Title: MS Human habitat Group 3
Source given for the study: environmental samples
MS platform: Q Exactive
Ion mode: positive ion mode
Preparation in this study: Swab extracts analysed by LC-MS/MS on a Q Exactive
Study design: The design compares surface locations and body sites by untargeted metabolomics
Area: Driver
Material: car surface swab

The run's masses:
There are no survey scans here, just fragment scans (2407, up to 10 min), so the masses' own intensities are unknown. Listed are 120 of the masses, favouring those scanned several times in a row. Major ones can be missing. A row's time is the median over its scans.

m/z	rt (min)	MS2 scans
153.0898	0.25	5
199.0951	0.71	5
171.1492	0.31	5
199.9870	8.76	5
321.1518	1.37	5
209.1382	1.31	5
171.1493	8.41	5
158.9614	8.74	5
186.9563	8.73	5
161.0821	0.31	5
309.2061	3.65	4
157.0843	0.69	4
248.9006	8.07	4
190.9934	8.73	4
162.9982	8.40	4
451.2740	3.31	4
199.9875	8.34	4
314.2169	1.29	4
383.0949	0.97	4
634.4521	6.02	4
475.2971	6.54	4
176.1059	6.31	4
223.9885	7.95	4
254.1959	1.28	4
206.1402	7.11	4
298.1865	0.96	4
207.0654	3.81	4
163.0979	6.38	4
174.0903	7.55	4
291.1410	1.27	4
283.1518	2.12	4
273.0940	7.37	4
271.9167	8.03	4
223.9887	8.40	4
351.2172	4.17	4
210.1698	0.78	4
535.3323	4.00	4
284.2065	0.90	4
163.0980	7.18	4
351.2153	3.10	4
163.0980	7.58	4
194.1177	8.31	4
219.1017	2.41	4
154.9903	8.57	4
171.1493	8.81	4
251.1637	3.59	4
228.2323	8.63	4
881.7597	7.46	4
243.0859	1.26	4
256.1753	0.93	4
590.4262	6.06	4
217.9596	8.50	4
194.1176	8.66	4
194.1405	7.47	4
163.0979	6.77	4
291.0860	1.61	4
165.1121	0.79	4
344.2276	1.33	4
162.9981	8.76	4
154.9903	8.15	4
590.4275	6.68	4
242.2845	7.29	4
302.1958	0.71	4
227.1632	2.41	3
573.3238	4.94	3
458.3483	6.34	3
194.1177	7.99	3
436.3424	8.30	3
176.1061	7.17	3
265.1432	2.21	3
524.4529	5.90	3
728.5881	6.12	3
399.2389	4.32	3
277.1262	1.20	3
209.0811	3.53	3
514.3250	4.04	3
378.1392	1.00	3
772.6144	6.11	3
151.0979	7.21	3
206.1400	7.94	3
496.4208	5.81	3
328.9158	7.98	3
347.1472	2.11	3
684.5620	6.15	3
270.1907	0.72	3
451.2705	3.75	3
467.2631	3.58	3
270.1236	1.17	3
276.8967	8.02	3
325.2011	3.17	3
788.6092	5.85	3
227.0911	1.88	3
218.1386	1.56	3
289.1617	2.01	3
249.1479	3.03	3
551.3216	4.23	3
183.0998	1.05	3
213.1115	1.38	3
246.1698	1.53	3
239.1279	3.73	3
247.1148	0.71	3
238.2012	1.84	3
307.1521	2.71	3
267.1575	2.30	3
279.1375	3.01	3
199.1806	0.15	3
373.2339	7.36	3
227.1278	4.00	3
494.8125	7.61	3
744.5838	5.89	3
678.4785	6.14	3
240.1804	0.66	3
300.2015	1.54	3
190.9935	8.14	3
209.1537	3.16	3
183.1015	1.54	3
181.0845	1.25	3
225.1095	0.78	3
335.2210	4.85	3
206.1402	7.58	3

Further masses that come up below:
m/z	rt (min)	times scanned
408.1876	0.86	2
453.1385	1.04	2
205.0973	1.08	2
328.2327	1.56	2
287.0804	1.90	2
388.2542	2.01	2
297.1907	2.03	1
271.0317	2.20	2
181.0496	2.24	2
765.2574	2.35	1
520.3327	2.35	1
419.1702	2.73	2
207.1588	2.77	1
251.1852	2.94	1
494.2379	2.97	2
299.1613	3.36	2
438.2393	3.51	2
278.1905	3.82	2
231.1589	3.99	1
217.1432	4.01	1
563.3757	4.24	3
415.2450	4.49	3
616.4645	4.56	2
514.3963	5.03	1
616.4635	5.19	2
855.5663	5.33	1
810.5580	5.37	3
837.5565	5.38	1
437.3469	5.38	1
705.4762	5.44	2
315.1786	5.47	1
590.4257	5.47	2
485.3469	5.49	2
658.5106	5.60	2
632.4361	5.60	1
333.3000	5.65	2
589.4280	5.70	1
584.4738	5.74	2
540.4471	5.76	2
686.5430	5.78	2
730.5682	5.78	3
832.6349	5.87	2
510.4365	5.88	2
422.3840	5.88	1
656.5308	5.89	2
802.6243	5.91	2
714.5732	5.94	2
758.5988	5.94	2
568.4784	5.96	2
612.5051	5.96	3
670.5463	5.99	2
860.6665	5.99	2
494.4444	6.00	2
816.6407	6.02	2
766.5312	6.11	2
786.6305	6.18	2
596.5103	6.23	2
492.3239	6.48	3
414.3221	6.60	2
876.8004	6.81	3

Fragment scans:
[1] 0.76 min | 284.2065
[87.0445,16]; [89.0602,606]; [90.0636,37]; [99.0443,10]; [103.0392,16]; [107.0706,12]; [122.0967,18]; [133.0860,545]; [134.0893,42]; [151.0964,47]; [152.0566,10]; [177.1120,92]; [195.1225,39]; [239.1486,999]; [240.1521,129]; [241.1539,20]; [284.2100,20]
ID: [M+NH4]+ of C12H26O6; best candidate, uncertain: 3,6,9,12,15-Pentaoxaheptadecan-1-ol, CCOCCOCCOCCOCCOCCO. Likely class: Organooxygen compounds.
Assigned peaks: 284.2100 = C12H30NO6+ precursor; 239.1486 = C10H23O6+ (C2H7N lost); 151.0964 = C6H15O4+; 133.0860 = C6H13O3+; 89.0602 = C4H9O2+
Candidates for C12H26O6 [M+NH4]+, with the chance of each: 3,6,9,12,15-Pentaoxaheptadecan-1-ol, CCOCCOCCOCCOCCOCCO, p=0.55; something else, p=0.45

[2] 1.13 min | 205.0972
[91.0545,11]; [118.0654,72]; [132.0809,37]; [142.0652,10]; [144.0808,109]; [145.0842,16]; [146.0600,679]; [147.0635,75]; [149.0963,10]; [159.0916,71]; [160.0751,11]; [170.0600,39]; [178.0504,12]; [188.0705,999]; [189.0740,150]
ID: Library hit: Tryptophan; C11H12N2O2; [M+H]+; NC(Cc1c[nH]c2ccccc12)C(=O)O. The isomer O=C(O)CNCc1c[nH]c2ccccc12 fits about as well.
Assigned peaks: 188.0705 = C11H10NO2+ (NH3 lost); 170.0600 = C11H8NO+ (H2O + NH3 lost); 160.0751 = C10H10NO+ (CH3NO lost); 159.0916 = C10H11N2+ (CH2O2 lost); 146.0600 = C9H8NO+ (C2H5NO lost); 144.0808 = C10H10N+ (CH3NO2 lost); 142.0652 = C10H8N+ (CH5NO2 lost); 132.0809 = C9H10N+ (C2H3NO2 lost); 118.0654 = C8H8N+ (C3H5NO2 lost)

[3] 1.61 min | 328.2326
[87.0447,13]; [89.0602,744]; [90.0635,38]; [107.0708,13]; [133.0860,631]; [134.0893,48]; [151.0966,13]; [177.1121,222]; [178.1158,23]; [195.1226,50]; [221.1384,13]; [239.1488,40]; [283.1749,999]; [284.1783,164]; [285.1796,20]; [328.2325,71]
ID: [M+NH4]+ of C14H30O7; best candidate, uncertain: CCOCCOCCOCCOCCOCCOCCO. Likely class: Organooxygen compounds.
Assigned peaks: 328.2325 = C14H34NO7+ precursor; 283.1749 = C12H27O7+ (C2H7N lost); 195.1226 = C8H19O5+; 177.1121 = C8H17O4+; 133.0860 = C6H13O3+; 89.0602 = C4H9O2+
Candidates for C14H30O7 [M+NH4]+, with the chance of each: CCOCCOCCOCCOCCOCCOCCO, p=0.62; something else, p=0.38

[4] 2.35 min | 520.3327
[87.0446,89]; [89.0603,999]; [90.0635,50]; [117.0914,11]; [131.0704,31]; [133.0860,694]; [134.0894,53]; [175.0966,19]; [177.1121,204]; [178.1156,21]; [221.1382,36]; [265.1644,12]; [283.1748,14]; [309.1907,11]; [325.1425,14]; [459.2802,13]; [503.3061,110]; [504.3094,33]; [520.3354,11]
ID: undecaethylene glycol, C22H46O12, [M+NH4]+, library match (level 2). SMILES OCCOCCOCCOCCOCCOCCOCCOCCOCCOCCOCCO Regioisomers cannot be ruled out by MS2.
Assigned peaks: 520.3354 = C22H50NO12+ precursor; 503.3061 = C22H47O12+ (NH3 lost); 221.1382 = C10H21O5+ (*CCOCCOCCOCCOCCO); 177.1121 = C8H17O4+ (*CCOCCOCCOCCO); 175.0966 = C8H15O4+; 133.0860 = C6H13O3+ (*CCOCCOCCO); 131.0704 = C6H11O3+; 89.0603 = C4H9O2+ (*CCOCCO); 87.0446 = C4H7O2+

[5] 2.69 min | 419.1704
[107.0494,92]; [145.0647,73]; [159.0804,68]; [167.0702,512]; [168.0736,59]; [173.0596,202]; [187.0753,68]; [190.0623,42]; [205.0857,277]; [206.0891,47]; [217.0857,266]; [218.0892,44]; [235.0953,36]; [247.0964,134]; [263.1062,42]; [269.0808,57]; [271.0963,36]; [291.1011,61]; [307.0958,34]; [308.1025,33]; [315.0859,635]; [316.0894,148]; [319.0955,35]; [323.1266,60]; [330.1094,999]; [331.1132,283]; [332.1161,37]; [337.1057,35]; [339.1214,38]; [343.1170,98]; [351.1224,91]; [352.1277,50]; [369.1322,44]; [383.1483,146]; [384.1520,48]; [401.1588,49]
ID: [M+H]+ of C22H26O8; probably syringaresinol, COc1cc(C2OCC3C(c4cc(OC)c(O)c(OC)c4)OCC23)cc(OC)c1O or a near isomer.
Assigned peaks: 401.1588 = C22H25O7+ (H2O lost); 383.1483 = C22H23O6+ (2 H2O lost); 369.1322 = C21H21O6+; 351.1224 = C21H19O5+; 343.1170 = C19H19O6+ (C3H8O2 lost); 330.1094 = C18H18O6+•; 315.0859 = C17H15O6+; 291.1011 = C19H15O3+; 269.0808 = C16H13O4+; 247.0964 = C14H15O4+; 217.0857 = C13H13O3+; 205.0857 = C12H13O3+; 187.0753 = C12H11O2+; 173.0596 = C11H9O2+; 167.0702 = C9H11O3+; 159.0804 = C11H11O+; 145.0647 = C10H9O+; 107.0494 = C7H7O+
Candidates for C22H26O8 [M+H]+, with the chance of each: syringaresinol, COc1cc(C2OCC3C(c4cc(OC)c(O)c(OC)c4)OCC23)cc(OC)c1O, p=0.44; something else, p=0.56

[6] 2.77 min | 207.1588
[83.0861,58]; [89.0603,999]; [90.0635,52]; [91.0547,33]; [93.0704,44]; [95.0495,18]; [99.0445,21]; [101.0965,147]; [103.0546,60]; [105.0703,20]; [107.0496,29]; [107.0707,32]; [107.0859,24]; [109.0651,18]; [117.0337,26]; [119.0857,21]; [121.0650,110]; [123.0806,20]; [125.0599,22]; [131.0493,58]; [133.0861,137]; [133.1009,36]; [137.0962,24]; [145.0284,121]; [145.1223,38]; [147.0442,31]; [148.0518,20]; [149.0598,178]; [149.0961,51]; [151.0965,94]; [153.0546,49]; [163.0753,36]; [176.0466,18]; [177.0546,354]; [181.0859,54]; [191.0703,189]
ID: Tentatively Triethylene glycol monobutyl ether, CCCCOCCOCCOCCO or a related isomer (C10H22O4, [M+H]+). Likely class: Organooxygen compounds.
Assigned peaks: 151.0965 = C6H15O4+ (C4H8 lost); 133.0861 = C6H13O3+ (C4H10O lost); 101.0965 = C6H13O+; 93.0704 = C7H9+; 89.0603 = C4H9O2+; 83.0861 = C6H11+
Candidates for C10H22O4 [M+H]+, with the chance of each: Triethylene glycol monobutyl ether, CCCCOCCOCCOCCO, p=0.26; something else, p=0.74

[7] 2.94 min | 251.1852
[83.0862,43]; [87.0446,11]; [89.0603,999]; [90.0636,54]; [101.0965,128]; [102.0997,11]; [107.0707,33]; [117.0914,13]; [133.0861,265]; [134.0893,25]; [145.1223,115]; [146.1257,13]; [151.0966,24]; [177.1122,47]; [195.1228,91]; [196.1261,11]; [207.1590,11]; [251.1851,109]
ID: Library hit: Tetraethyleneglycol monobutyl ether; C12H26O5; [M+H]+; CCCCOCCOCCOCCOCCO. No standard was run, so an isomer is possible.
Assigned peaks: 251.1851 = C12H27O5+ precursor; 207.1590 = C10H23O4+ (C2H4O lost); 195.1228 = C8H19O5+ (*OCCOCCOCCOCCO); 177.1122 = C8H17O4+ (*CCOCCOCCOCCO); 151.0966 = C6H15O4+ (*OCCOCCOCCO); 145.1223 = C8H17O2+ (*CCOCCOCCCC); 133.0861 = C6H13O3+ (*CCOCCOCCO); 117.0914 = C6H13O2+ (*OCCOCCCC); 107.0707 = C4H11O3+ (*OCCOCCO); 101.0965 = C6H13O+ (*CCOCCCC); 89.0603 = C4H9O2+ (*CCOCCO); 87.0446 = C4H7O2+; 83.0862 = C6H11+

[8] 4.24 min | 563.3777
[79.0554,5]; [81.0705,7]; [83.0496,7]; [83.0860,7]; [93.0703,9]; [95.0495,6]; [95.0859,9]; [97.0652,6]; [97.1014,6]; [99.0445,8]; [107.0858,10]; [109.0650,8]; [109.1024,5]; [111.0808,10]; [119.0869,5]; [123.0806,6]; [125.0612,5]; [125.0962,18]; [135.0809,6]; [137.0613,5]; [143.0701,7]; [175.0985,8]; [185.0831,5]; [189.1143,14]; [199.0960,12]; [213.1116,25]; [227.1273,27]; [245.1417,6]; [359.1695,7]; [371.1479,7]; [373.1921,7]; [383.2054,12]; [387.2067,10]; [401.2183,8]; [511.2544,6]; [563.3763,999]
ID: [M+Na]+ of C27H56O10; best candidate, uncertain: PPG (9), CC(O)COC(C)COC(C)COC(C)COC(C)COC(C)COC(C)COC(C)COC(C)CO. Another ion of the same compound would help confirm this.
Assigned peaks: 563.3763 = C27H56NaO10+ precursor; 227.1273 = C12H19O4+; 213.1116 = C11H17O4+; 199.0960 = C10H15O4+; 143.0701 = C7H11O3+; 125.0962 = C8H13O+; 123.0806 = C8H11O+; 111.0808 = C7H11O+; 109.0650 = C7H9O+; 107.0858 = C8H11+; 99.0445 = C5H7O2+; 97.1014 = C7H13+; 97.0652 = C6H9O+; 95.0859 = C7H11+; 95.0495 = C6H7O+; 93.0703 = C7H9+; 83.0860 = C6H11+; 83.0496 = C5H7O+; 81.0705 = C6H9+

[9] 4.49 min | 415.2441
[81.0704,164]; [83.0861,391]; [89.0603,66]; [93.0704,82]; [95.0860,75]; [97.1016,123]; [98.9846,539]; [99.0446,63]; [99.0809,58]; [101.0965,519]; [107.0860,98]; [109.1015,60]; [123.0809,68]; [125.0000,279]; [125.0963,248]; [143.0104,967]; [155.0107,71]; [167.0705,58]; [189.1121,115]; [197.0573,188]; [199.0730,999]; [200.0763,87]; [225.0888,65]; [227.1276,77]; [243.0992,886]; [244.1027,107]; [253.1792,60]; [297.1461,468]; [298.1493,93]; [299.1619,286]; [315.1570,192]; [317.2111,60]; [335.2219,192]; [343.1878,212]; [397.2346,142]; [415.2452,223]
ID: Level 3: C18H39O8P | [M+H]+ | C(CC)COCCOP(=O)(OCCOCCCC)OCCOCCC(C)O or isomer.
Assigned peaks: 415.2452 = C18H40O8P+ precursor; 397.2346 = C18H38O7P+ (H2O lost); 343.1878 = C14H32O7P+ (C4H8O lost); 315.1570 = C12H28O7P+; 299.1619 = C12H28O6P+; 297.1461 = C12H26O6P+; 243.0992 = C8H20O6P+; 225.0888 = C8H18O5P+; 199.0730 = C6H16O5P+; 197.0573 = C6H14O5P+; 155.0107 = C3H8O5P+; 143.0104 = C2H8O5P+; 125.0000 = C2H6O4P+; 101.0965 = C6H13O+; 99.0809 = C6H11O+; 98.9846 = H4O4P+; 89.0603 = C4H9O2+; 83.0861 = C6H11+; 81.0704 = C6H9+

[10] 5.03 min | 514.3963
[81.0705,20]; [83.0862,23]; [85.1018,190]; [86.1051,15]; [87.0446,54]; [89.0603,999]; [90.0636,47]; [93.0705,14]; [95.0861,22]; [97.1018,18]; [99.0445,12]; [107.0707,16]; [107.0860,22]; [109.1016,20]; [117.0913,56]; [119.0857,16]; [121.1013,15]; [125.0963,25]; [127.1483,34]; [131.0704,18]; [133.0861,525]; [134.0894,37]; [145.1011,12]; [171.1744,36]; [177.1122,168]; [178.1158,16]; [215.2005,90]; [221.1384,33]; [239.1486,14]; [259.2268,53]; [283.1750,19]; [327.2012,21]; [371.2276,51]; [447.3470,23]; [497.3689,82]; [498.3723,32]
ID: [M+NH4]+ of C25H52O9; best candidate, uncertain: CCCCCCCCCOCCOCCOCCOCCOCCOCCOCCOCCO. Likely class: Organooxygen compounds.
Assigned peaks: 497.3689 = C25H53O9+ (NH3 lost); 371.2276 = C16H35O9+; 259.2268 = C15H31O3+; 215.2005 = C13H27O2+; 177.1122 = C8H17O4+; 133.0861 = C6H13O3+; 117.0913 = C6H13O2+; 89.0603 = C4H9O2+; 87.0446 = C4H7O2+; 85.1018 = C6H13+
Candidates for C25H52O9 [M+NH4]+, with the chance of each: CCCCCCCCCOCCOCCOCCOCCOCCOCCOCCOCCO, p=0.64; something else, p=0.36

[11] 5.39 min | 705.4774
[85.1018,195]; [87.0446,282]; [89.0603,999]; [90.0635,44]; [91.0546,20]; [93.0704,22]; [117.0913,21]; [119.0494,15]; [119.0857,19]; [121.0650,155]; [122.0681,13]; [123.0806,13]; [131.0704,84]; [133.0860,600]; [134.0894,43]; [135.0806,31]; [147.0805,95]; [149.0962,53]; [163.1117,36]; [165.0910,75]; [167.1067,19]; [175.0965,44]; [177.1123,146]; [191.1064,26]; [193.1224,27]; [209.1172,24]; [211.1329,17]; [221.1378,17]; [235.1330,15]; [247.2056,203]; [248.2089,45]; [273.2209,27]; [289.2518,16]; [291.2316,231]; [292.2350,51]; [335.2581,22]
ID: Tentatively CCCCCCCCCc1ccc(OCCOCCOCCOCCOCCOCCOCCOCCOCCOCCOCCO)cc1 or a related isomer (C37H68O12, [M+H]+). Likely class: Phenol ethers.
Assigned peaks: 291.2316 = C19H31O2+; 247.2056 = C17H27O+; 177.1123 = C8H17O4+; 175.0965 = C8H15O4+; 165.0910 = C10H13O2+; 149.0962 = C10H13O+; 147.0805 = C10H11O+; 133.0860 = C6H13O3+; 131.0704 = C6H11O3+; 121.0650 = C8H9O+; 89.0603 = C4H9O2+; 87.0446 = C4H7O2+; 85.1018 = C6H13+
Candidates for C37H68O12 [M+H]+, with the chance of each: CCCCCCCCCc1ccc(OCCOCCOCCOCCOCCOCCOCCOCCOCCOCCOCCO)cc1, p=0.38; CCCCCCC(C)(C)c1ccc(OCCOCCOCCOCCOCCOCCOCCOCCOCCOCCOCCO)cc1, p=0.04; CCC(C)CCC(CC)c1ccc(OCCOCCOCCOCCOCCOCCOCCOCCOCCOCCOCCO)cc1, p=0.03; something else, p=0.55

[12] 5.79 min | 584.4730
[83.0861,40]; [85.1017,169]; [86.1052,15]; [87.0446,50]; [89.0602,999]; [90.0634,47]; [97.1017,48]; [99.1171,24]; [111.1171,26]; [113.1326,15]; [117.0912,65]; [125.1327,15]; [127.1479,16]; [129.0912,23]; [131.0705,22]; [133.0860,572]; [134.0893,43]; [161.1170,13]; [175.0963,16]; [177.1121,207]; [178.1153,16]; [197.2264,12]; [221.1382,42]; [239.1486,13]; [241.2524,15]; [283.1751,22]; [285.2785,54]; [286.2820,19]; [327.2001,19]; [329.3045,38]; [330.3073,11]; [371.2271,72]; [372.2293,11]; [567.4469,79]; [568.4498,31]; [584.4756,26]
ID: Tentatively CCCCCCCCCCCCCCOCCOCCOCCOCCOCCOCCOCCOCCO or a related isomer (C30H62O9, [M+NH4]+). Likely class: Organooxygen compounds.
Assigned peaks: 584.4756 = C30H66NO9+ precursor; 567.4469 = C30H63O9+ (NH3 lost); 371.2271 = C16H35O9+; 285.2785 = C18H37O2+; 221.1382 = C10H21O5+; 177.1121 = C8H17O4+; 133.0860 = C6H13O3+; 117.0912 = C6H13O2+; 97.1017 = C7H13+; 89.0602 = C4H9O2+; 87.0446 = C4H7O2+; 85.1017 = C6H13+; 83.0861 = C6H11+

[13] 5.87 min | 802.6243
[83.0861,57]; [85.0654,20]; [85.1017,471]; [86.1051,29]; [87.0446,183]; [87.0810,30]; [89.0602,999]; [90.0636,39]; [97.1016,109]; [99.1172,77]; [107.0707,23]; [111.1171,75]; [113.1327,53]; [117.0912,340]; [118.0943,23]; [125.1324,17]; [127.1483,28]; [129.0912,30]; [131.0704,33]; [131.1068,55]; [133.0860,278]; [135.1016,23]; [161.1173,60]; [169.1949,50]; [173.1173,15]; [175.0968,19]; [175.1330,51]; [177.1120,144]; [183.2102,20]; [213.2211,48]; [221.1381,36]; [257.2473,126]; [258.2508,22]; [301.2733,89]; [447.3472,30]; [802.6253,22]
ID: Tentatively CCCCCCCCCCCCCCCCCOCCOCCOCCOCCOCCOCCOCCOCCOCCOCCOCCOCCO or a related isomer (C41H84O13, [M+NH4]+). Likely class: Organooxygen compounds.
Assigned peaks: 802.6253 = C41H88NO13+ precursor; 301.2733 = C18H37O3+; 257.2473 = C16H33O2+; 213.2211 = C14H29O+; 177.1120 = C8H17O4+; 175.1330 = C9H19O3+; 169.1949 = C12H25+; 161.1173 = C8H17O3+; 133.0860 = C6H13O3+; 131.1068 = C7H15O2+; 117.0912 = C6H13O2+; 113.1327 = C8H17+; 111.1171 = C8H15+; 99.1172 = C7H15+; 97.1016 = C7H13+; 89.0602 = C4H9O2+; 87.0446 = C4H7O2+; 85.1017 = C6H13+; 83.0861 = C6H11+

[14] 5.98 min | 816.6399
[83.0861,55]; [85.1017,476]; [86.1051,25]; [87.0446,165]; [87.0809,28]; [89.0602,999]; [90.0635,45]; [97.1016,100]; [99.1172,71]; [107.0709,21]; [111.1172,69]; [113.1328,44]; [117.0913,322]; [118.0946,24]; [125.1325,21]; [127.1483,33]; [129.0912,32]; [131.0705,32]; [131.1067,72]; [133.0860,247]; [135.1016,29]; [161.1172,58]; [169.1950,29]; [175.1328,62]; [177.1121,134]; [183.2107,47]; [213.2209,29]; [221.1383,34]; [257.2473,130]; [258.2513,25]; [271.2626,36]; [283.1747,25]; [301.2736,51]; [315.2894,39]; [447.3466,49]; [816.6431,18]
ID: Tentatively CCCCCCCCCCCCCOCCOCCOCCOCCOCCOCCOCCOCCOCCOCCOCCOCCOCCCCC or a related isomer (C42H86O13, [M+NH4]+). Likely class: Organooxygen compounds.
Assigned peaks: 816.6431 = C42H90NO13+ precursor; 447.3466 = C28H47O4+; 301.2736 = C18H37O3+; 257.2473 = C16H33O2+; 183.2107 = C13H27+; 177.1121 = C8H17O4+; 175.1328 = C9H19O3+; 161.1172 = C8H17O3+; 133.0860 = C6H13O3+; 131.1067 = C7H15O2+; 117.0913 = C6H13O2+; 113.1328 = C8H17+; 111.1172 = C8H15+; 99.1172 = C7H15+; 97.1016 = C7H13+; 89.0602 = C4H9O2+; 87.0446 = C4H7O2+; 85.1017 = C6H13+; 83.0861 = C6H11+

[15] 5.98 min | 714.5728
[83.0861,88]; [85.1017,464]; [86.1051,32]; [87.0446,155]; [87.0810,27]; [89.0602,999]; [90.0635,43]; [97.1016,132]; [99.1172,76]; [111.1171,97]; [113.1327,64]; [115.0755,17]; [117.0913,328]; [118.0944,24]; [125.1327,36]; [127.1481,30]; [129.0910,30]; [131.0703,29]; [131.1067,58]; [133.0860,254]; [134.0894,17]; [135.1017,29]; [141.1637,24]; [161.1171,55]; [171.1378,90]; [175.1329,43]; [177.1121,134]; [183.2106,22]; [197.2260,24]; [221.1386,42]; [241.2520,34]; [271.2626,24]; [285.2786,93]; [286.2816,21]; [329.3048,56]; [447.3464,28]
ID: Tentatively CCCCCCCCCCCCCCCCCOCCOCCOCCOCCOCCOCCOCCOCCOCCOCCO or a related isomer (C37H76O11, [M+NH4]+). Likely class: Organooxygen compounds.
Assigned peaks: 329.3048 = C20H41O3+; 285.2786 = C18H37O2+; 175.1329 = C9H19O3+; 171.1378 = C10H19O2+; 161.1171 = C8H17O3+; 131.1067 = C7H15O2+; 117.0913 = C6H13O2+; 113.1327 = C8H17+; 111.1171 = C8H15+; 99.1172 = C7H15+; 97.1016 = C7H13+; 87.0446 = C4H7O2+; 85.1017 = C6H13+; 83.0861 = C6H11+

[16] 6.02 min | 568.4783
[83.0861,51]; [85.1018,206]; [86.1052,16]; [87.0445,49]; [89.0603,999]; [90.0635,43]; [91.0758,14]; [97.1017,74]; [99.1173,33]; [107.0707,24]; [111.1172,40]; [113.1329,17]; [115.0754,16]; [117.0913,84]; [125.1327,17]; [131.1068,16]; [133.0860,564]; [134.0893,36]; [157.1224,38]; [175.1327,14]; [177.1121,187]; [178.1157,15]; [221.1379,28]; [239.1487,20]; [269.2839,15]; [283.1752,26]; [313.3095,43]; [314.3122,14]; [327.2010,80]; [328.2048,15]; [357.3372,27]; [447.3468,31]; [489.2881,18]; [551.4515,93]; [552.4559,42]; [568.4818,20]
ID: Tentatively CCCCCCCCCCCCCCCCOCCOCCOCCOCCOCCOCCOCCO or a related isomer (C30H62O8, [M+NH4]+). Likely class: Organooxygen compounds.
Assigned peaks: 568.4818 = C30H66NO8+ precursor; 551.4515 = C30H63O8+ (NH3 lost); 327.2010 = C14H31O8+; 117.0913 = C6H13O2+; 97.1017 = C7H13+; 87.0445 = C4H7O2+; 85.1018 = C6H13+; 83.0861 = C6H11+

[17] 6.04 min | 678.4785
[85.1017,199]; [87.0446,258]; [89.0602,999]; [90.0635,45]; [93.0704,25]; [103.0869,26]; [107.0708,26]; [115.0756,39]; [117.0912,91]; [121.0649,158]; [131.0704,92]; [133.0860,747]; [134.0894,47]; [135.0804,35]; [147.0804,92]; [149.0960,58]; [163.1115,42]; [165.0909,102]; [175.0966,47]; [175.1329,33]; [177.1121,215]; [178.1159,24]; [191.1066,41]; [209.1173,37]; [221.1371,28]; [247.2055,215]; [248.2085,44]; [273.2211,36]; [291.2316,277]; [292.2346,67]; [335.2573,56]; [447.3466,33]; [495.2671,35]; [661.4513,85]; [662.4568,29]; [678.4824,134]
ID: Tentatively CCCCCCCCCc1ccc(OCCOCCOCCOCCOCCOCCOCCOCCOCCOCCO)cc1 or a related isomer (C35H64O11, [M+NH4]+).
Assigned peaks: 678.4824 = C35H68NO11+ precursor; 661.4513 = C35H65O11+ (NH3 lost); 335.2573 = C21H35O3+; 291.2316 = C19H31O2+; 247.2055 = C17H27O+; 191.1066 = C12H15O2+; 177.1121 = C8H17O4+; 175.0966 = C8H15O4+; 165.0909 = C10H13O2+; 163.1115 = C11H15O+; 149.0960 = C10H13O+; 147.0804 = C10H11O+; 133.0860 = C6H13O3+; 131.0704 = C6H11O3+; 121.0649 = C8H9O+; 117.0912 = C6H13O2+; 89.0602 = C4H9O2+; 87.0446 = C4H7O2+; 85.1017 = C6H13+
Candidates for C35H64O11 [M+NH4]+, with the chance of each: CCCCCCCCCc1ccc(OCCOCCOCCOCCOCCOCCOCCOCCOCCOCCO)cc1, p=0.18; CCCCCCC(C)(C)c1ccc(OCCOCCOCCOCCOCCOCCOCCOCCOCCOCCO)cc1, p=0.14; CC(C)CC(C)CC(C)c1ccc(OCCOCCOCCOCCOCCOCCOCCOCCOCCOCCO)cc1, p=0.06; something else, p=0.62

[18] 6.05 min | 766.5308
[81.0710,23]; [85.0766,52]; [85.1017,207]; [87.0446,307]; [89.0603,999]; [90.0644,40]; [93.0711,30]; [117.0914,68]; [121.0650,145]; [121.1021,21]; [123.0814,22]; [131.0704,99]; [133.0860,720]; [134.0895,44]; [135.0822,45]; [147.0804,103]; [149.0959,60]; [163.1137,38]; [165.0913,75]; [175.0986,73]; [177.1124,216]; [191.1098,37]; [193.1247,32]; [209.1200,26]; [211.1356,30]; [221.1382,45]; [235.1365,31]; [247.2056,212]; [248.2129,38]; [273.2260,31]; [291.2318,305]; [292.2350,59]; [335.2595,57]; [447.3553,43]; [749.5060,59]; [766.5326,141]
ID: Tentatively CCCCCCCCCc1ccc(OCCOCCOCCOCCOCCOCCOCCOCCOCCOCCOCCOCCO)cc1 or a related isomer (C39H72O13, [M+NH4]+).
Assigned peaks: 766.5326 = C39H76NO13+ precursor; 749.5060 = C39H73O13+ (NH3 lost); 335.2595 = C21H35O3+; 291.2318 = C19H31O2+; 247.2056 = C17H27O+; 221.1382 = C10H21O5+; 177.1124 = C8H17O4+; 165.0913 = C10H13O2+; 149.0959 = C10H13O+; 147.0804 = C10H11O+; 133.0860 = C6H13O3+; 131.0704 = C6H11O3+; 121.0650 = C8H9O+; 117.0914 = C6H13O2+; 89.0603 = C4H9O2+; 87.0446 = C4H7O2+; 85.1017 = C6H13+
Candidates for C39H72O13 [M+NH4]+, with the chance of each: CCCCCCCCCc1ccc(OCCOCCOCCOCCOCCOCCOCCOCCOCCOCCOCCOCCO)cc1, p=0.33; CCCCCCC(C)(C)c1ccc(OCCOCCOCCOCCOCCOCCOCCOCCOCCOCCOCCOCCO)cc1, p=0.04; something else, p=0.63

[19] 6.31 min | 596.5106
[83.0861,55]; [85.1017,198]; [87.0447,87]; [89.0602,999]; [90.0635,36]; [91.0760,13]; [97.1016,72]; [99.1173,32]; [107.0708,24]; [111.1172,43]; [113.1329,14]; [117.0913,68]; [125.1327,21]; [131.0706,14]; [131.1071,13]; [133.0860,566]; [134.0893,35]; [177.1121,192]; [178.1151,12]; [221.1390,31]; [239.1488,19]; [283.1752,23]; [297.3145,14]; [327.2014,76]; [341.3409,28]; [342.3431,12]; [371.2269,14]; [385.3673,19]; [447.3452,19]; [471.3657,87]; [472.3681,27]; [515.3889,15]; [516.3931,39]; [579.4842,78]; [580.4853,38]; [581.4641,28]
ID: Tentatively CCCCCCCCCCCCCCCCCCOCCOCCOCCOCCOCCOCCOCCO or a related isomer (C32H66O8, [M+NH4]+). Likely class: Organooxygen compounds.
Assigned peaks: 579.4842 = C32H67O8+ (NH3 lost); 327.2014 = C14H31O8+; 117.0913 = C6H13O2+; 111.1172 = C8H15+; 97.1016 = C7H13+; 87.0447 = C4H7O2+; 85.1017 = C6H13+; 83.0861 = C6H11+

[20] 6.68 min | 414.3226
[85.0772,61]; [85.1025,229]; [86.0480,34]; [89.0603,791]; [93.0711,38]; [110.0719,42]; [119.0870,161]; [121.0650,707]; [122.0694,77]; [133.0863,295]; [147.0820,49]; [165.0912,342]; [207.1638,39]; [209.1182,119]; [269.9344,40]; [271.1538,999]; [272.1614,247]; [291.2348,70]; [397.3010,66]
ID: Tentatively nonoxynol 4, CCCCCCCCCc1ccc(OCCOCCOCCOCCO)cc1 or a related isomer (C23H40O5, [M+NH4]+).
Assigned peaks: 271.1538 = C14H23O5+; 209.1182 = C12H17O3+; 165.0912 = C10H13O2+; 121.0650 = C8H9O+

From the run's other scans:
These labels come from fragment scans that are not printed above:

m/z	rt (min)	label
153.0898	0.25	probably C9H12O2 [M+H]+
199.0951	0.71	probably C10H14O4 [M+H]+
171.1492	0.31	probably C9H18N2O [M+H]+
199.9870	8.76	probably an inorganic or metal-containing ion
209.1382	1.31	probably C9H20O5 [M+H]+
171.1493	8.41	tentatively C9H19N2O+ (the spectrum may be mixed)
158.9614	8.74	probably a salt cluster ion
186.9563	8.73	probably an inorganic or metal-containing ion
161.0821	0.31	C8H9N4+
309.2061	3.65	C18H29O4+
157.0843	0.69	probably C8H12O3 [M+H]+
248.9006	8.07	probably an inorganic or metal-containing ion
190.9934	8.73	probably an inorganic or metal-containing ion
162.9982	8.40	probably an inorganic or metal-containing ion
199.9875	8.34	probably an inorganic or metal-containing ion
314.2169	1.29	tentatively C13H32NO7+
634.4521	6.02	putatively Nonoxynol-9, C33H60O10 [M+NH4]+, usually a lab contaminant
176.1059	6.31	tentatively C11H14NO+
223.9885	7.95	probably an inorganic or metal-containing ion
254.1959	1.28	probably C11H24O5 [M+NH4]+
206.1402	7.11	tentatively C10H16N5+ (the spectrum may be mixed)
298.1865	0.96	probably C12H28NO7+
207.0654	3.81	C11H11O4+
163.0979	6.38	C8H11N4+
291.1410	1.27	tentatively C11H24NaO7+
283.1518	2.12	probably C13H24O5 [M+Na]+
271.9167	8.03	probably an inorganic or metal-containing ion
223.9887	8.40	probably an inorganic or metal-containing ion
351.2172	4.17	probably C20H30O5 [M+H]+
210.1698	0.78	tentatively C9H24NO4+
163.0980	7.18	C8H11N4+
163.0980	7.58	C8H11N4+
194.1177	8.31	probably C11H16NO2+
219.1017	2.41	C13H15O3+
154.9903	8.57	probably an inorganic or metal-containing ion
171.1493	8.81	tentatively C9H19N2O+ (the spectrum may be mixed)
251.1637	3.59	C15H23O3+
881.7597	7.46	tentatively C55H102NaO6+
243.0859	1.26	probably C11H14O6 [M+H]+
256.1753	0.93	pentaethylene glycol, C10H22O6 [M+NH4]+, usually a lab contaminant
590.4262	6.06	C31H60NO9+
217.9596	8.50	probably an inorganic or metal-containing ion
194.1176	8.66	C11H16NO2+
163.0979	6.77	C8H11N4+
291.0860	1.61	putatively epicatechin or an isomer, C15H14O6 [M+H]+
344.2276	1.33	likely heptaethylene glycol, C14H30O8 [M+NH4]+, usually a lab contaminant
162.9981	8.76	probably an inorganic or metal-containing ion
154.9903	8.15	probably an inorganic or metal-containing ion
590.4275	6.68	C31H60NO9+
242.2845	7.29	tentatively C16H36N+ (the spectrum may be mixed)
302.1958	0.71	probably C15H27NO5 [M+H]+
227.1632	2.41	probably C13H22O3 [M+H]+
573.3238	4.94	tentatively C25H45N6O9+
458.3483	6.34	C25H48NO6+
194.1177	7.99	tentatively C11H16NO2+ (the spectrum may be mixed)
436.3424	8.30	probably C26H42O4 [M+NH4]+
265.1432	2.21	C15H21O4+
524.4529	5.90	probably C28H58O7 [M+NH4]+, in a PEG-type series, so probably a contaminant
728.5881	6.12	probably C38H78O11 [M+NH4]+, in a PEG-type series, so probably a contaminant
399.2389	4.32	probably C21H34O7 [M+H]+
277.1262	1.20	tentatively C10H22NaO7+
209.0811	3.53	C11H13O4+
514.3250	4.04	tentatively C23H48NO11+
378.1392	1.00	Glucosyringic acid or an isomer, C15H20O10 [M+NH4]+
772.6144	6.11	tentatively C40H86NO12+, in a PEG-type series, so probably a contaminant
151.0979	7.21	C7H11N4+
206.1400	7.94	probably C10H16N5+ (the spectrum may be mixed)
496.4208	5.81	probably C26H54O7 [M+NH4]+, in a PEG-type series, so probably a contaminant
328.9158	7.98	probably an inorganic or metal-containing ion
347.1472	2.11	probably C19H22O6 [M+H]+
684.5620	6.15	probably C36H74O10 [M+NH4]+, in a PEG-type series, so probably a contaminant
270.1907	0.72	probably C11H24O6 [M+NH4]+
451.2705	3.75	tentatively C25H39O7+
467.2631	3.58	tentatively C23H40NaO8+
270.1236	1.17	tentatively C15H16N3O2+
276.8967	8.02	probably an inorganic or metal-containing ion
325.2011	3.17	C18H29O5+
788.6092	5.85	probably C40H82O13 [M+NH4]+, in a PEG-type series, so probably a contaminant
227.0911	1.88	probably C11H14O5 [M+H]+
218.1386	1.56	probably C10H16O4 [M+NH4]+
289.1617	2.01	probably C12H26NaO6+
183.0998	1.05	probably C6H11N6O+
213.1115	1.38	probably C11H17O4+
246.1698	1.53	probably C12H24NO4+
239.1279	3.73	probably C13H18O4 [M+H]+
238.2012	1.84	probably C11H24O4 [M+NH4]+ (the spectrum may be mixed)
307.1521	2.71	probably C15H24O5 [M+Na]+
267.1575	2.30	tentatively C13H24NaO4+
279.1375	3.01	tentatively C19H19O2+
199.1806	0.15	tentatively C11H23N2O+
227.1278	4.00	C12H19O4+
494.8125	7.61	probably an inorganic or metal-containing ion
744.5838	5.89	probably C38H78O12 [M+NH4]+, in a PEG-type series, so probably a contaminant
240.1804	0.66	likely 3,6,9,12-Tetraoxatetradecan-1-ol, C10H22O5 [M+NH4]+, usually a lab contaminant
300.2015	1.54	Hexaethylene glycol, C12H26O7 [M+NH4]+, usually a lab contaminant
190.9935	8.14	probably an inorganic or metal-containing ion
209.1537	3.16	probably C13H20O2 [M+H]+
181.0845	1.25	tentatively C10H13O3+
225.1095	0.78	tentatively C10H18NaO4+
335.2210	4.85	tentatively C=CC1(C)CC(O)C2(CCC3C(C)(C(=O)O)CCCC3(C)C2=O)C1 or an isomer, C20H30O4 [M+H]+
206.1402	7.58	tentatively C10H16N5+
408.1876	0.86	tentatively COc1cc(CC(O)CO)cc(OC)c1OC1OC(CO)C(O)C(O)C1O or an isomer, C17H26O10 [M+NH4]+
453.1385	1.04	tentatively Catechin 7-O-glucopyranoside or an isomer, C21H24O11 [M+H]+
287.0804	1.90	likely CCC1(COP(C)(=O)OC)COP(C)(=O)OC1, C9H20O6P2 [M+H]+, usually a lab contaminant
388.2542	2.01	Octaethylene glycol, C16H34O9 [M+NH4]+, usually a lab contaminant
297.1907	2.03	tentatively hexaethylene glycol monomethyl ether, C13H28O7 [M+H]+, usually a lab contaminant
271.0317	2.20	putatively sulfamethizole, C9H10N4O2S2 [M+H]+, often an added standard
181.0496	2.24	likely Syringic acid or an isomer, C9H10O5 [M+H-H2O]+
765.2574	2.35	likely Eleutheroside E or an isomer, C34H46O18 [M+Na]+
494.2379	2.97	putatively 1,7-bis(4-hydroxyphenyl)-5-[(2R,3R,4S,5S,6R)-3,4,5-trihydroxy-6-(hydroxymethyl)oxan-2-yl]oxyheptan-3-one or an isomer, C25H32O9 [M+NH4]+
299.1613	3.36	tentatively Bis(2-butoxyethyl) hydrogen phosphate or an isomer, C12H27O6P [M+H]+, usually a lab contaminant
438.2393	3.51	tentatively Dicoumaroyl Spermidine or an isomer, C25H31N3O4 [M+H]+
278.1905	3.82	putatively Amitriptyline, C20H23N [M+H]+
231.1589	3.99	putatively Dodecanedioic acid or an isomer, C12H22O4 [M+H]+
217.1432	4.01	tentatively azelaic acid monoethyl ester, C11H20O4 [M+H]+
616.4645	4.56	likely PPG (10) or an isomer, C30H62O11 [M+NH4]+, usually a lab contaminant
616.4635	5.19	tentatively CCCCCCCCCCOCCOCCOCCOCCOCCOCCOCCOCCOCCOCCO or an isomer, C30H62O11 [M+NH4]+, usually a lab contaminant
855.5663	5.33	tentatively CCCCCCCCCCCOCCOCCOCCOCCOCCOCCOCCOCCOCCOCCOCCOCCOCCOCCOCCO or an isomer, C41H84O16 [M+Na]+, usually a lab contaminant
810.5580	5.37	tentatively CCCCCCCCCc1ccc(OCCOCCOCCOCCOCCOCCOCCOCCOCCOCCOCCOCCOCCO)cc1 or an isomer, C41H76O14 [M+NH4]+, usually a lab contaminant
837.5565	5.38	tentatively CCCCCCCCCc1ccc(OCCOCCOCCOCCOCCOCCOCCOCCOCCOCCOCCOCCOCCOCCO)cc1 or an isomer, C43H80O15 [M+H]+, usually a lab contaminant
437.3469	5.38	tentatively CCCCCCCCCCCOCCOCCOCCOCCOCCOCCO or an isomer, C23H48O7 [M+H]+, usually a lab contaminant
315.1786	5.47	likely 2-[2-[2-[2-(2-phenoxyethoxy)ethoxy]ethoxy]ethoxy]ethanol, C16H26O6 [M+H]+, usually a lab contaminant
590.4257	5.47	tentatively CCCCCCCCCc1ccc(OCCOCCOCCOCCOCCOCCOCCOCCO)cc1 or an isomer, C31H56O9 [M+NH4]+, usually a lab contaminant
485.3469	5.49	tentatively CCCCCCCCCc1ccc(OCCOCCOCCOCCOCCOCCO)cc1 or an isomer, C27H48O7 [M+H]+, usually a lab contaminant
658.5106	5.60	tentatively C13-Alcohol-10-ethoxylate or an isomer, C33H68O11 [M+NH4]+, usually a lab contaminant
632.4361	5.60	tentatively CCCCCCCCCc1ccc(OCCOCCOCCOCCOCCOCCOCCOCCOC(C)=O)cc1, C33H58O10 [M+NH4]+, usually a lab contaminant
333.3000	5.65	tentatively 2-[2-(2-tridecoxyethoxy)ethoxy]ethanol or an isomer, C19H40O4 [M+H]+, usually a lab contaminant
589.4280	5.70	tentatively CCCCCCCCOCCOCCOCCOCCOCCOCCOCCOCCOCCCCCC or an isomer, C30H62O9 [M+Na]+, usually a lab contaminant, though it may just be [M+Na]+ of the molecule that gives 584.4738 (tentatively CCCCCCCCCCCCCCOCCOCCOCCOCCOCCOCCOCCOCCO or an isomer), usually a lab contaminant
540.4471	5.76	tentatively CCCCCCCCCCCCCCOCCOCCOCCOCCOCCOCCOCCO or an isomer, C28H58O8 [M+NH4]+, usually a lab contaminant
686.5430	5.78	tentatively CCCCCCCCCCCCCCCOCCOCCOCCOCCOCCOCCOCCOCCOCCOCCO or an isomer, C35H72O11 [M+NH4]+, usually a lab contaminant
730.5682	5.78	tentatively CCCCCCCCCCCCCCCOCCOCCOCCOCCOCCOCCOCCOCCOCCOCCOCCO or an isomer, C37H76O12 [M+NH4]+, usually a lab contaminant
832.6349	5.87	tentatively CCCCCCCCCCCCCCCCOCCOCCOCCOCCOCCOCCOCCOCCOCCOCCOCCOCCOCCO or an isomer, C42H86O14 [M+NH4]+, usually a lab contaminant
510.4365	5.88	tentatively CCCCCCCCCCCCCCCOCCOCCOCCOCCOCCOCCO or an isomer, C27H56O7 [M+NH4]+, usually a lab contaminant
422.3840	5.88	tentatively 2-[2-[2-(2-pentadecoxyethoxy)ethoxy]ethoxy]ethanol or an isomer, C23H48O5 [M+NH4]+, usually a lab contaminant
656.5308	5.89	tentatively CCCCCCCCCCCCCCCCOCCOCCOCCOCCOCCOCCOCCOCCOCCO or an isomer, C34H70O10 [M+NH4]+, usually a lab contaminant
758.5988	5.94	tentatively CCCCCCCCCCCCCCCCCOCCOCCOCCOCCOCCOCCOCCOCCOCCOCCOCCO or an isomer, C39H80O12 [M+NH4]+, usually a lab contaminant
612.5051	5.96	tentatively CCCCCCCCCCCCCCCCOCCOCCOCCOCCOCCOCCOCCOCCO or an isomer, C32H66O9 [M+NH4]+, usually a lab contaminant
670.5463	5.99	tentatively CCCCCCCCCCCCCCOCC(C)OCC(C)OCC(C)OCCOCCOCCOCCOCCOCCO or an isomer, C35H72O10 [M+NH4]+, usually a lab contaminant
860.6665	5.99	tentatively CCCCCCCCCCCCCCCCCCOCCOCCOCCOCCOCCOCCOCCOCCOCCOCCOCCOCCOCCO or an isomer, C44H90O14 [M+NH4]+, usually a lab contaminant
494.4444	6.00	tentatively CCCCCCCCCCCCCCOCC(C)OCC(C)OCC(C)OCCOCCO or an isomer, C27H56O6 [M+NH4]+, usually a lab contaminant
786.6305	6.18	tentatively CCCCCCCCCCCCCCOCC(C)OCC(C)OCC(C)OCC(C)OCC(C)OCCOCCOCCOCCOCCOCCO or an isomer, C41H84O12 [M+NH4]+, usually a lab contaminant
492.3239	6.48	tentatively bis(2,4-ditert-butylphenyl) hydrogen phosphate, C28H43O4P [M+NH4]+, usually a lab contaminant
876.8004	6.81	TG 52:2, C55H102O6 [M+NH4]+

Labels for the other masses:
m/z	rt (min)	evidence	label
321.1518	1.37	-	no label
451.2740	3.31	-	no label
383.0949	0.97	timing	probably [M+Na]+ of the molecule that gives 378.1392 (Glucosyringic acid or an isomer)
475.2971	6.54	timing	probably [M+H]+ of the molecule that gives 492.3239 (C28H43O4P), usually a lab contaminant
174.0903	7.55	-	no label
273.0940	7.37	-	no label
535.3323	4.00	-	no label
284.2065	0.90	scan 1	tentatively 3,6,9,12,15-Pentaoxaheptadecan-1-ol, C12H26O6 [M+NH4]+, usually a lab contaminant
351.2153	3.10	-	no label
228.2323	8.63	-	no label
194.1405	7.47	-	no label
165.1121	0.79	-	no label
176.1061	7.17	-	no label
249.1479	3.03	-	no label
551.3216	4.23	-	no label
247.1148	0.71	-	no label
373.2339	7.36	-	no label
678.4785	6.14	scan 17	tentatively CCCCCCCCCc1ccc(OCCOCCOCCOCCOCCOCCOCCOCCOCCOCCO)cc1 or an isomer, C35H64O11 [M+NH4]+, usually a lab contaminant
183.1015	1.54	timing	probably [M+H-H2O]+ of the molecule that gives 218.1386 (C10H16O4)
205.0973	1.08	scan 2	putatively Tryptophan or an isomer, C11H12N2O2 [M+H]+
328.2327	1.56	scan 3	tentatively CCOCCOCCOCCOCCOCCOCCO, C14H30O7 [M+NH4]+, usually a lab contaminant
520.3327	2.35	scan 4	putatively undecaethylene glycol, C22H46O12 [M+NH4]+, usually a lab contaminant
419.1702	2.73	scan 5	likely syringaresinol or an isomer, C22H26O8 [M+H]+
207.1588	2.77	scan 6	tentatively Triethylene glycol monobutyl ether or an isomer, C10H22O4 [M+H]+, usually a lab contaminant
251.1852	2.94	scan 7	putatively Tetraethyleneglycol monobutyl ether, C12H26O5 [M+H]+, usually a lab contaminant
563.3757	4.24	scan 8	tentatively PPG (9), C27H56O10 [M+Na]+, usually a lab contaminant
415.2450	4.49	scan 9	tentatively CCCCOCCOP(=O)(OCCOCCCC)OCCOCCC(C)O or an isomer, C18H39O8P [M+H]+, usually a lab contaminant
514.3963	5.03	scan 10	tentatively CCCCCCCCCOCCOCCOCCOCCOCCOCCOCCOCCO, C25H52O9 [M+NH4]+, usually a lab contaminant
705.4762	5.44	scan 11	tentatively CCCCCCCCCc1ccc(OCCOCCOCCOCCOCCOCCOCCOCCOCCOCCOCCO)cc1 or an isomer, C37H68O12 [M+H]+, usually a lab contaminant
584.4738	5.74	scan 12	tentatively CCCCCCCCCCCCCCOCCOCCOCCOCCOCCOCCOCCOCCO or an isomer, C30H62O9 [M+NH4]+, usually a lab contaminant
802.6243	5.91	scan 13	tentatively CCCCCCCCCCCCCCCCCOCCOCCOCCOCCOCCOCCOCCOCCOCCOCCOCCOCCO or an isomer, C41H84O13 [M+NH4]+, usually a lab contaminant
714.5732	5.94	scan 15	tentatively CCCCCCCCCCCCCCCCCOCCOCCOCCOCCOCCOCCOCCOCCOCCOCCO or an isomer, C37H76O11 [M+NH4]+, usually a lab contaminant
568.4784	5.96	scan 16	tentatively CCCCCCCCCCCCCCCCOCCOCCOCCOCCOCCOCCOCCO or an isomer, C30H62O8 [M+NH4]+, usually a lab contaminant
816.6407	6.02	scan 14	tentatively CCCCCCCCCCCCCOCCOCCOCCOCCOCCOCCOCCOCCOCCOCCOCCOCCOCCCCC or an isomer, C42H86O13 [M+NH4]+, usually a lab contaminant
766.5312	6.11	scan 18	tentatively CCCCCCCCCc1ccc(OCCOCCOCCOCCOCCOCCOCCOCCOCCOCCOCCOCCO)cc1 or an isomer, C39H72O13 [M+NH4]+, usually a lab contaminant
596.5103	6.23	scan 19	tentatively CCCCCCCCCCCCCCCCCCOCCOCCOCCOCCOCCOCCOCCO or an isomer, C32H66O8 [M+NH4]+, usually a lab contaminant
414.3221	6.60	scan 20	tentatively nonoxynol 4 or an isomer, C23H40O5 [M+NH4]+, usually a lab contaminant

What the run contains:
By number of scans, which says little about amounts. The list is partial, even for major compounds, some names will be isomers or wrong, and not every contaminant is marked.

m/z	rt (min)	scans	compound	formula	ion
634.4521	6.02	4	putatively Nonoxynol-9, usually a lab contaminant	C33H60O10	[M+NH4]+
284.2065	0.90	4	tentatively 3,6,9,12,15-Pentaoxaheptadecan-1-ol, usually a lab contaminant	C12H26O6	[M+NH4]+
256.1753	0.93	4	pentaethylene glycol, usually a lab contaminant	C10H22O6	[M+NH4]+
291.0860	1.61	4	putatively epicatechin or an isomer	C15H14O6	[M+H]+
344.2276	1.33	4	likely heptaethylene glycol, usually a lab contaminant	C14H30O8	[M+NH4]+
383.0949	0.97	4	Glucosyringic acid or an isomer	C15H20O10	probably [M+Na]+
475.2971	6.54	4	tentatively bis(2,4-ditert-butylphenyl) hydrogen phosphate, usually a lab contaminant	C28H43O4P	probably [M+H]+
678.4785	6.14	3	tentatively CCCCCCCCCc1ccc(OCCOCCOCCOCCOCCOCCOCCOCCOCCOCCO)cc1 or an isomer, usually a lab contaminant	C35H64O11	[M+NH4]+
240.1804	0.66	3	likely 3,6,9,12-Tetraoxatetradecan-1-ol, usually a lab contaminant	C10H22O5	[M+NH4]+
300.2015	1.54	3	Hexaethylene glycol, usually a lab contaminant	C12H26O7	[M+NH4]+
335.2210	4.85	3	tentatively C=CC1(C)CC(O)C2(CCC3C(C)(C(=O)O)CCCC3(C)C2=O)C1 or an isomer	C20H30O4	[M+H]+
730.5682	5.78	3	tentatively CCCCCCCCCCCCCCCOCCOCCOCCOCCOCCOCCOCCOCCOCCOCCOCCO or an isomer, usually a lab contaminant	C37H76O12	[M+NH4]+
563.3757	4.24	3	tentatively PPG (9), usually a lab contaminant	C27H56O10	[M+Na]+
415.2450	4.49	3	tentatively CCCCOCCOP(=O)(OCCOCCCC)OCCOCCC(C)O or an isomer, usually a lab contaminant	C18H39O8P	[M+H]+
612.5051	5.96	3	tentatively CCCCCCCCCCCCCCCCOCCOCCOCCOCCOCCOCCOCCOCCO or an isomer, usually a lab contaminant	C32H66O9	[M+NH4]+
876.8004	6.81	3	TG 52:2	C55H102O6	[M+NH4]+
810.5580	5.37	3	tentatively CCCCCCCCCc1ccc(OCCOCCOCCOCCOCCOCCOCCOCCOCCOCCOCCOCCOCCO)cc1 or an isomer, usually a lab contaminant	C41H76O14	[M+NH4]+
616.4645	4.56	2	likely PPG (10) or an isomer, usually a lab contaminant	C30H62O11	[M+NH4]+
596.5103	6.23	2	tentatively CCCCCCCCCCCCCCCCCCOCCOCCOCCOCCOCCOCCOCCO or an isomer, usually a lab contaminant	C32H66O8	[M+NH4]+
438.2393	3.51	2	tentatively Dicoumaroyl Spermidine or an isomer	C25H31N3O4	[M+H]+
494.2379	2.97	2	putatively 1,7-bis(4-hydroxyphenyl)-5-[(2R,3R,4S,5S,6R)-3,4,5-trihydroxy-6-(hydroxymethyl)oxan-2-yl]oxyheptan-3-one or an isomer	C25H32O9	[M+NH4]+
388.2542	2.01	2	Octaethylene glycol, usually a lab contaminant	C16H34O9	[M+NH4]+
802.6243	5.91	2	tentatively CCCCCCCCCCCCCCCCCOCCOCCOCCOCCOCCOCCOCCOCCOCCOCCOCCOCCO or an isomer, usually a lab contaminant	C41H84O13	[M+NH4]+
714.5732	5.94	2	tentatively CCCCCCCCCCCCCCCCCOCCOCCOCCOCCOCCOCCOCCOCCOCCOCCO or an isomer, usually a lab contaminant	C37H76O11	[M+NH4]+
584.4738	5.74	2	tentatively CCCCCCCCCCCCCCOCCOCCOCCOCCOCCOCCOCCOCCO or an isomer, usually a lab contaminant	C30H62O9	[M+NH4]+
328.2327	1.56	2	tentatively CCOCCOCCOCCOCCOCCOCCO, usually a lab contaminant	C14H30O7	[M+NH4]+
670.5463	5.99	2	tentatively CCCCCCCCCCCCCCOCC(C)OCC(C)OCC(C)OCCOCCOCCOCCOCCOCCO or an isomer, usually a lab contaminant	C35H72O10	[M+NH4]+
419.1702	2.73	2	likely syringaresinol or an isomer	C22H26O8	[M+H]+
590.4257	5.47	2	tentatively CCCCCCCCCc1ccc(OCCOCCOCCOCCOCCOCCOCCOCCO)cc1 or an isomer, usually a lab contaminant	C31H56O9	[M+NH4]+
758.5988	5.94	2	tentatively CCCCCCCCCCCCCCCCCOCCOCCOCCOCCOCCOCCOCCOCCOCCOCCOCCO or an isomer, usually a lab contaminant	C39H80O12	[M+NH4]+
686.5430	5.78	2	tentatively CCCCCCCCCCCCCCCOCCOCCOCCOCCOCCOCCOCCOCCOCCOCCO or an isomer, usually a lab contaminant	C35H72O11	[M+NH4]+
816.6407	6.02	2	tentatively CCCCCCCCCCCCCOCCOCCOCCOCCOCCOCCOCCOCCOCCOCCOCCOCCOCCCCC or an isomer, usually a lab contaminant	C42H86O13	[M+NH4]+
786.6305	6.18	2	tentatively CCCCCCCCCCCCCCOCC(C)OCC(C)OCC(C)OCC(C)OCC(C)OCCOCCOCCOCCOCCOCCO or an isomer, usually a lab contaminant	C41H84O12	[M+NH4]+
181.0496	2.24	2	likely Syringic acid or an isomer	C9H10O5	[M+H-H2O]+
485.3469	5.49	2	tentatively CCCCCCCCCc1ccc(OCCOCCOCCOCCOCCOCCO)cc1 or an isomer, usually a lab contaminant	C27H48O7	[M+H]+
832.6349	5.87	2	tentatively CCCCCCCCCCCCCCCCOCCOCCOCCOCCOCCOCCOCCOCCOCCOCCOCCOCCOCCO or an isomer, usually a lab contaminant	C42H86O14	[M+NH4]+
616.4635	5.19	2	tentatively CCCCCCCCCCOCCOCCOCCOCCOCCOCCOCCOCCOCCOCCO or an isomer, usually a lab contaminant	C30H62O11	[M+NH4]+
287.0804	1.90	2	likely CCC1(COP(C)(=O)OC)COP(C)(=O)OC1, usually a lab contaminant	C9H20O6P2	[M+H]+
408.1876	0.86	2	tentatively COc1cc(CC(O)CO)cc(OC)c1OC1OC(CO)C(O)C(O)C1O or an isomer	C17H26O10	[M+NH4]+
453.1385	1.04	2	tentatively Catechin 7-O-glucopyranoside or an isomer	C21H24O11	[M+H]+
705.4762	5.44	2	tentatively CCCCCCCCCc1ccc(OCCOCCOCCOCCOCCOCCOCCOCCOCCOCCOCCO)cc1 or an isomer, usually a lab contaminant	C37H68O12	[M+H]+
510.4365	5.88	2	tentatively CCCCCCCCCCCCCCCOCCOCCOCCOCCOCCOCCO or an isomer, usually a lab contaminant	C27H56O7	[M+NH4]+
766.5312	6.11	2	tentatively CCCCCCCCCc1ccc(OCCOCCOCCOCCOCCOCCOCCOCCOCCOCCOCCOCCO)cc1 or an isomer, usually a lab contaminant	C39H72O13	[M+NH4]+
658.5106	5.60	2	tentatively C13-Alcohol-10-ethoxylate or an isomer, usually a lab contaminant	C33H68O11	[M+NH4]+
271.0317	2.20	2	putatively sulfamethizole, often an added standard	C9H10N4O2S2	[M+H]+
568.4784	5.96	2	tentatively CCCCCCCCCCCCCCCCOCCOCCOCCOCCOCCOCCOCCO or an isomer, usually a lab contaminant	C30H62O8	[M+NH4]+
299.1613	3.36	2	tentatively Bis(2-butoxyethyl) hydrogen phosphate or an isomer, usually a lab contaminant	C12H27O6P	[M+H]+
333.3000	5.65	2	tentatively 2-[2-(2-tridecoxyethoxy)ethoxy]ethanol or an isomer, usually a lab contaminant	C19H40O4	[M+H]+
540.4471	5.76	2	tentatively CCCCCCCCCCCCCCOCCOCCOCCOCCOCCOCCOCCO or an isomer, usually a lab contaminant	C28H58O8	[M+NH4]+
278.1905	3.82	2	putatively Amitriptyline	C20H23N	[M+H]+
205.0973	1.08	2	putatively Tryptophan or an isomer	C11H12N2O2	[M+H]+
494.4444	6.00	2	tentatively CCCCCCCCCCCCCCOCC(C)OCC(C)OCC(C)OCCOCCO or an isomer, usually a lab contaminant	C27H56O6	[M+NH4]+
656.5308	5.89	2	tentatively CCCCCCCCCCCCCCCCOCCOCCOCCOCCOCCOCCOCCOCCOCCO or an isomer, usually a lab contaminant	C34H70O10	[M+NH4]+
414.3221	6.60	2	tentatively nonoxynol 4 or an isomer, usually a lab contaminant	C23H40O5	[M+NH4]+
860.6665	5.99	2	tentatively CCCCCCCCCCCCCCCCCCOCCOCCOCCOCCOCCOCCOCCOCCOCCOCCOCCOCCOCCO or an isomer, usually a lab contaminant	C44H90O14	[M+NH4]+
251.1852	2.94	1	putatively Tetraethyleneglycol monobutyl ether, usually a lab contaminant	C12H26O5	[M+H]+
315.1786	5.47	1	likely 2-[2-[2-[2-(2-phenoxyethoxy)ethoxy]ethoxy]ethoxy]ethanol, usually a lab contaminant	C16H26O6	[M+H]+
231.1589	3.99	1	putatively Dodecanedioic acid or an isomer	C12H22O4	[M+H]+
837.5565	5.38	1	tentatively CCCCCCCCCc1ccc(OCCOCCOCCOCCOCCOCCOCCOCCOCCOCCOCCOCCOCCOCCO)cc1 or an isomer, usually a lab contaminant	C43H80O15	[M+H]+
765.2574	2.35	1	likely Eleutheroside E or an isomer	C34H46O18	[M+Na]+
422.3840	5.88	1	tentatively 2-[2-[2-(2-pentadecoxyethoxy)ethoxy]ethoxy]ethanol or an isomer, usually a lab contaminant	C23H48O5	[M+NH4]+
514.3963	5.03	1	tentatively CCCCCCCCCOCCOCCOCCOCCOCCOCCOCCOCCO, usually a lab contaminant	C25H52O9	[M+NH4]+
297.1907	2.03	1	tentatively hexaethylene glycol monomethyl ether, usually a lab contaminant	C13H28O7	[M+H]+
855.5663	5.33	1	tentatively CCCCCCCCCCCOCCOCCOCCOCCOCCOCCOCCOCCOCCOCCOCCOCCOCCOCCOCCO or an isomer, usually a lab contaminant	C41H84O16	[M+Na]+
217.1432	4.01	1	tentatively azelaic acid monoethyl ester	C11H20O4	[M+H]+
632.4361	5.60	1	tentatively CCCCCCCCCc1ccc(OCCOCCOCCOCCOCCOCCOCCOCCOC(C)=O)cc1, usually a lab contaminant	C33H58O10	[M+NH4]+
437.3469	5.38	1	tentatively CCCCCCCCCCCOCCOCCOCCOCCOCCOCCO or an isomer, usually a lab contaminant	C23H48O7	[M+H]+
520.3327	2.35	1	putatively undecaethylene glycol, usually a lab contaminant	C22H46O12	[M+NH4]+
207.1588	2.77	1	tentatively Triethylene glycol monobutyl ether or an isomer, usually a lab contaminant	C10H22O4	[M+H]+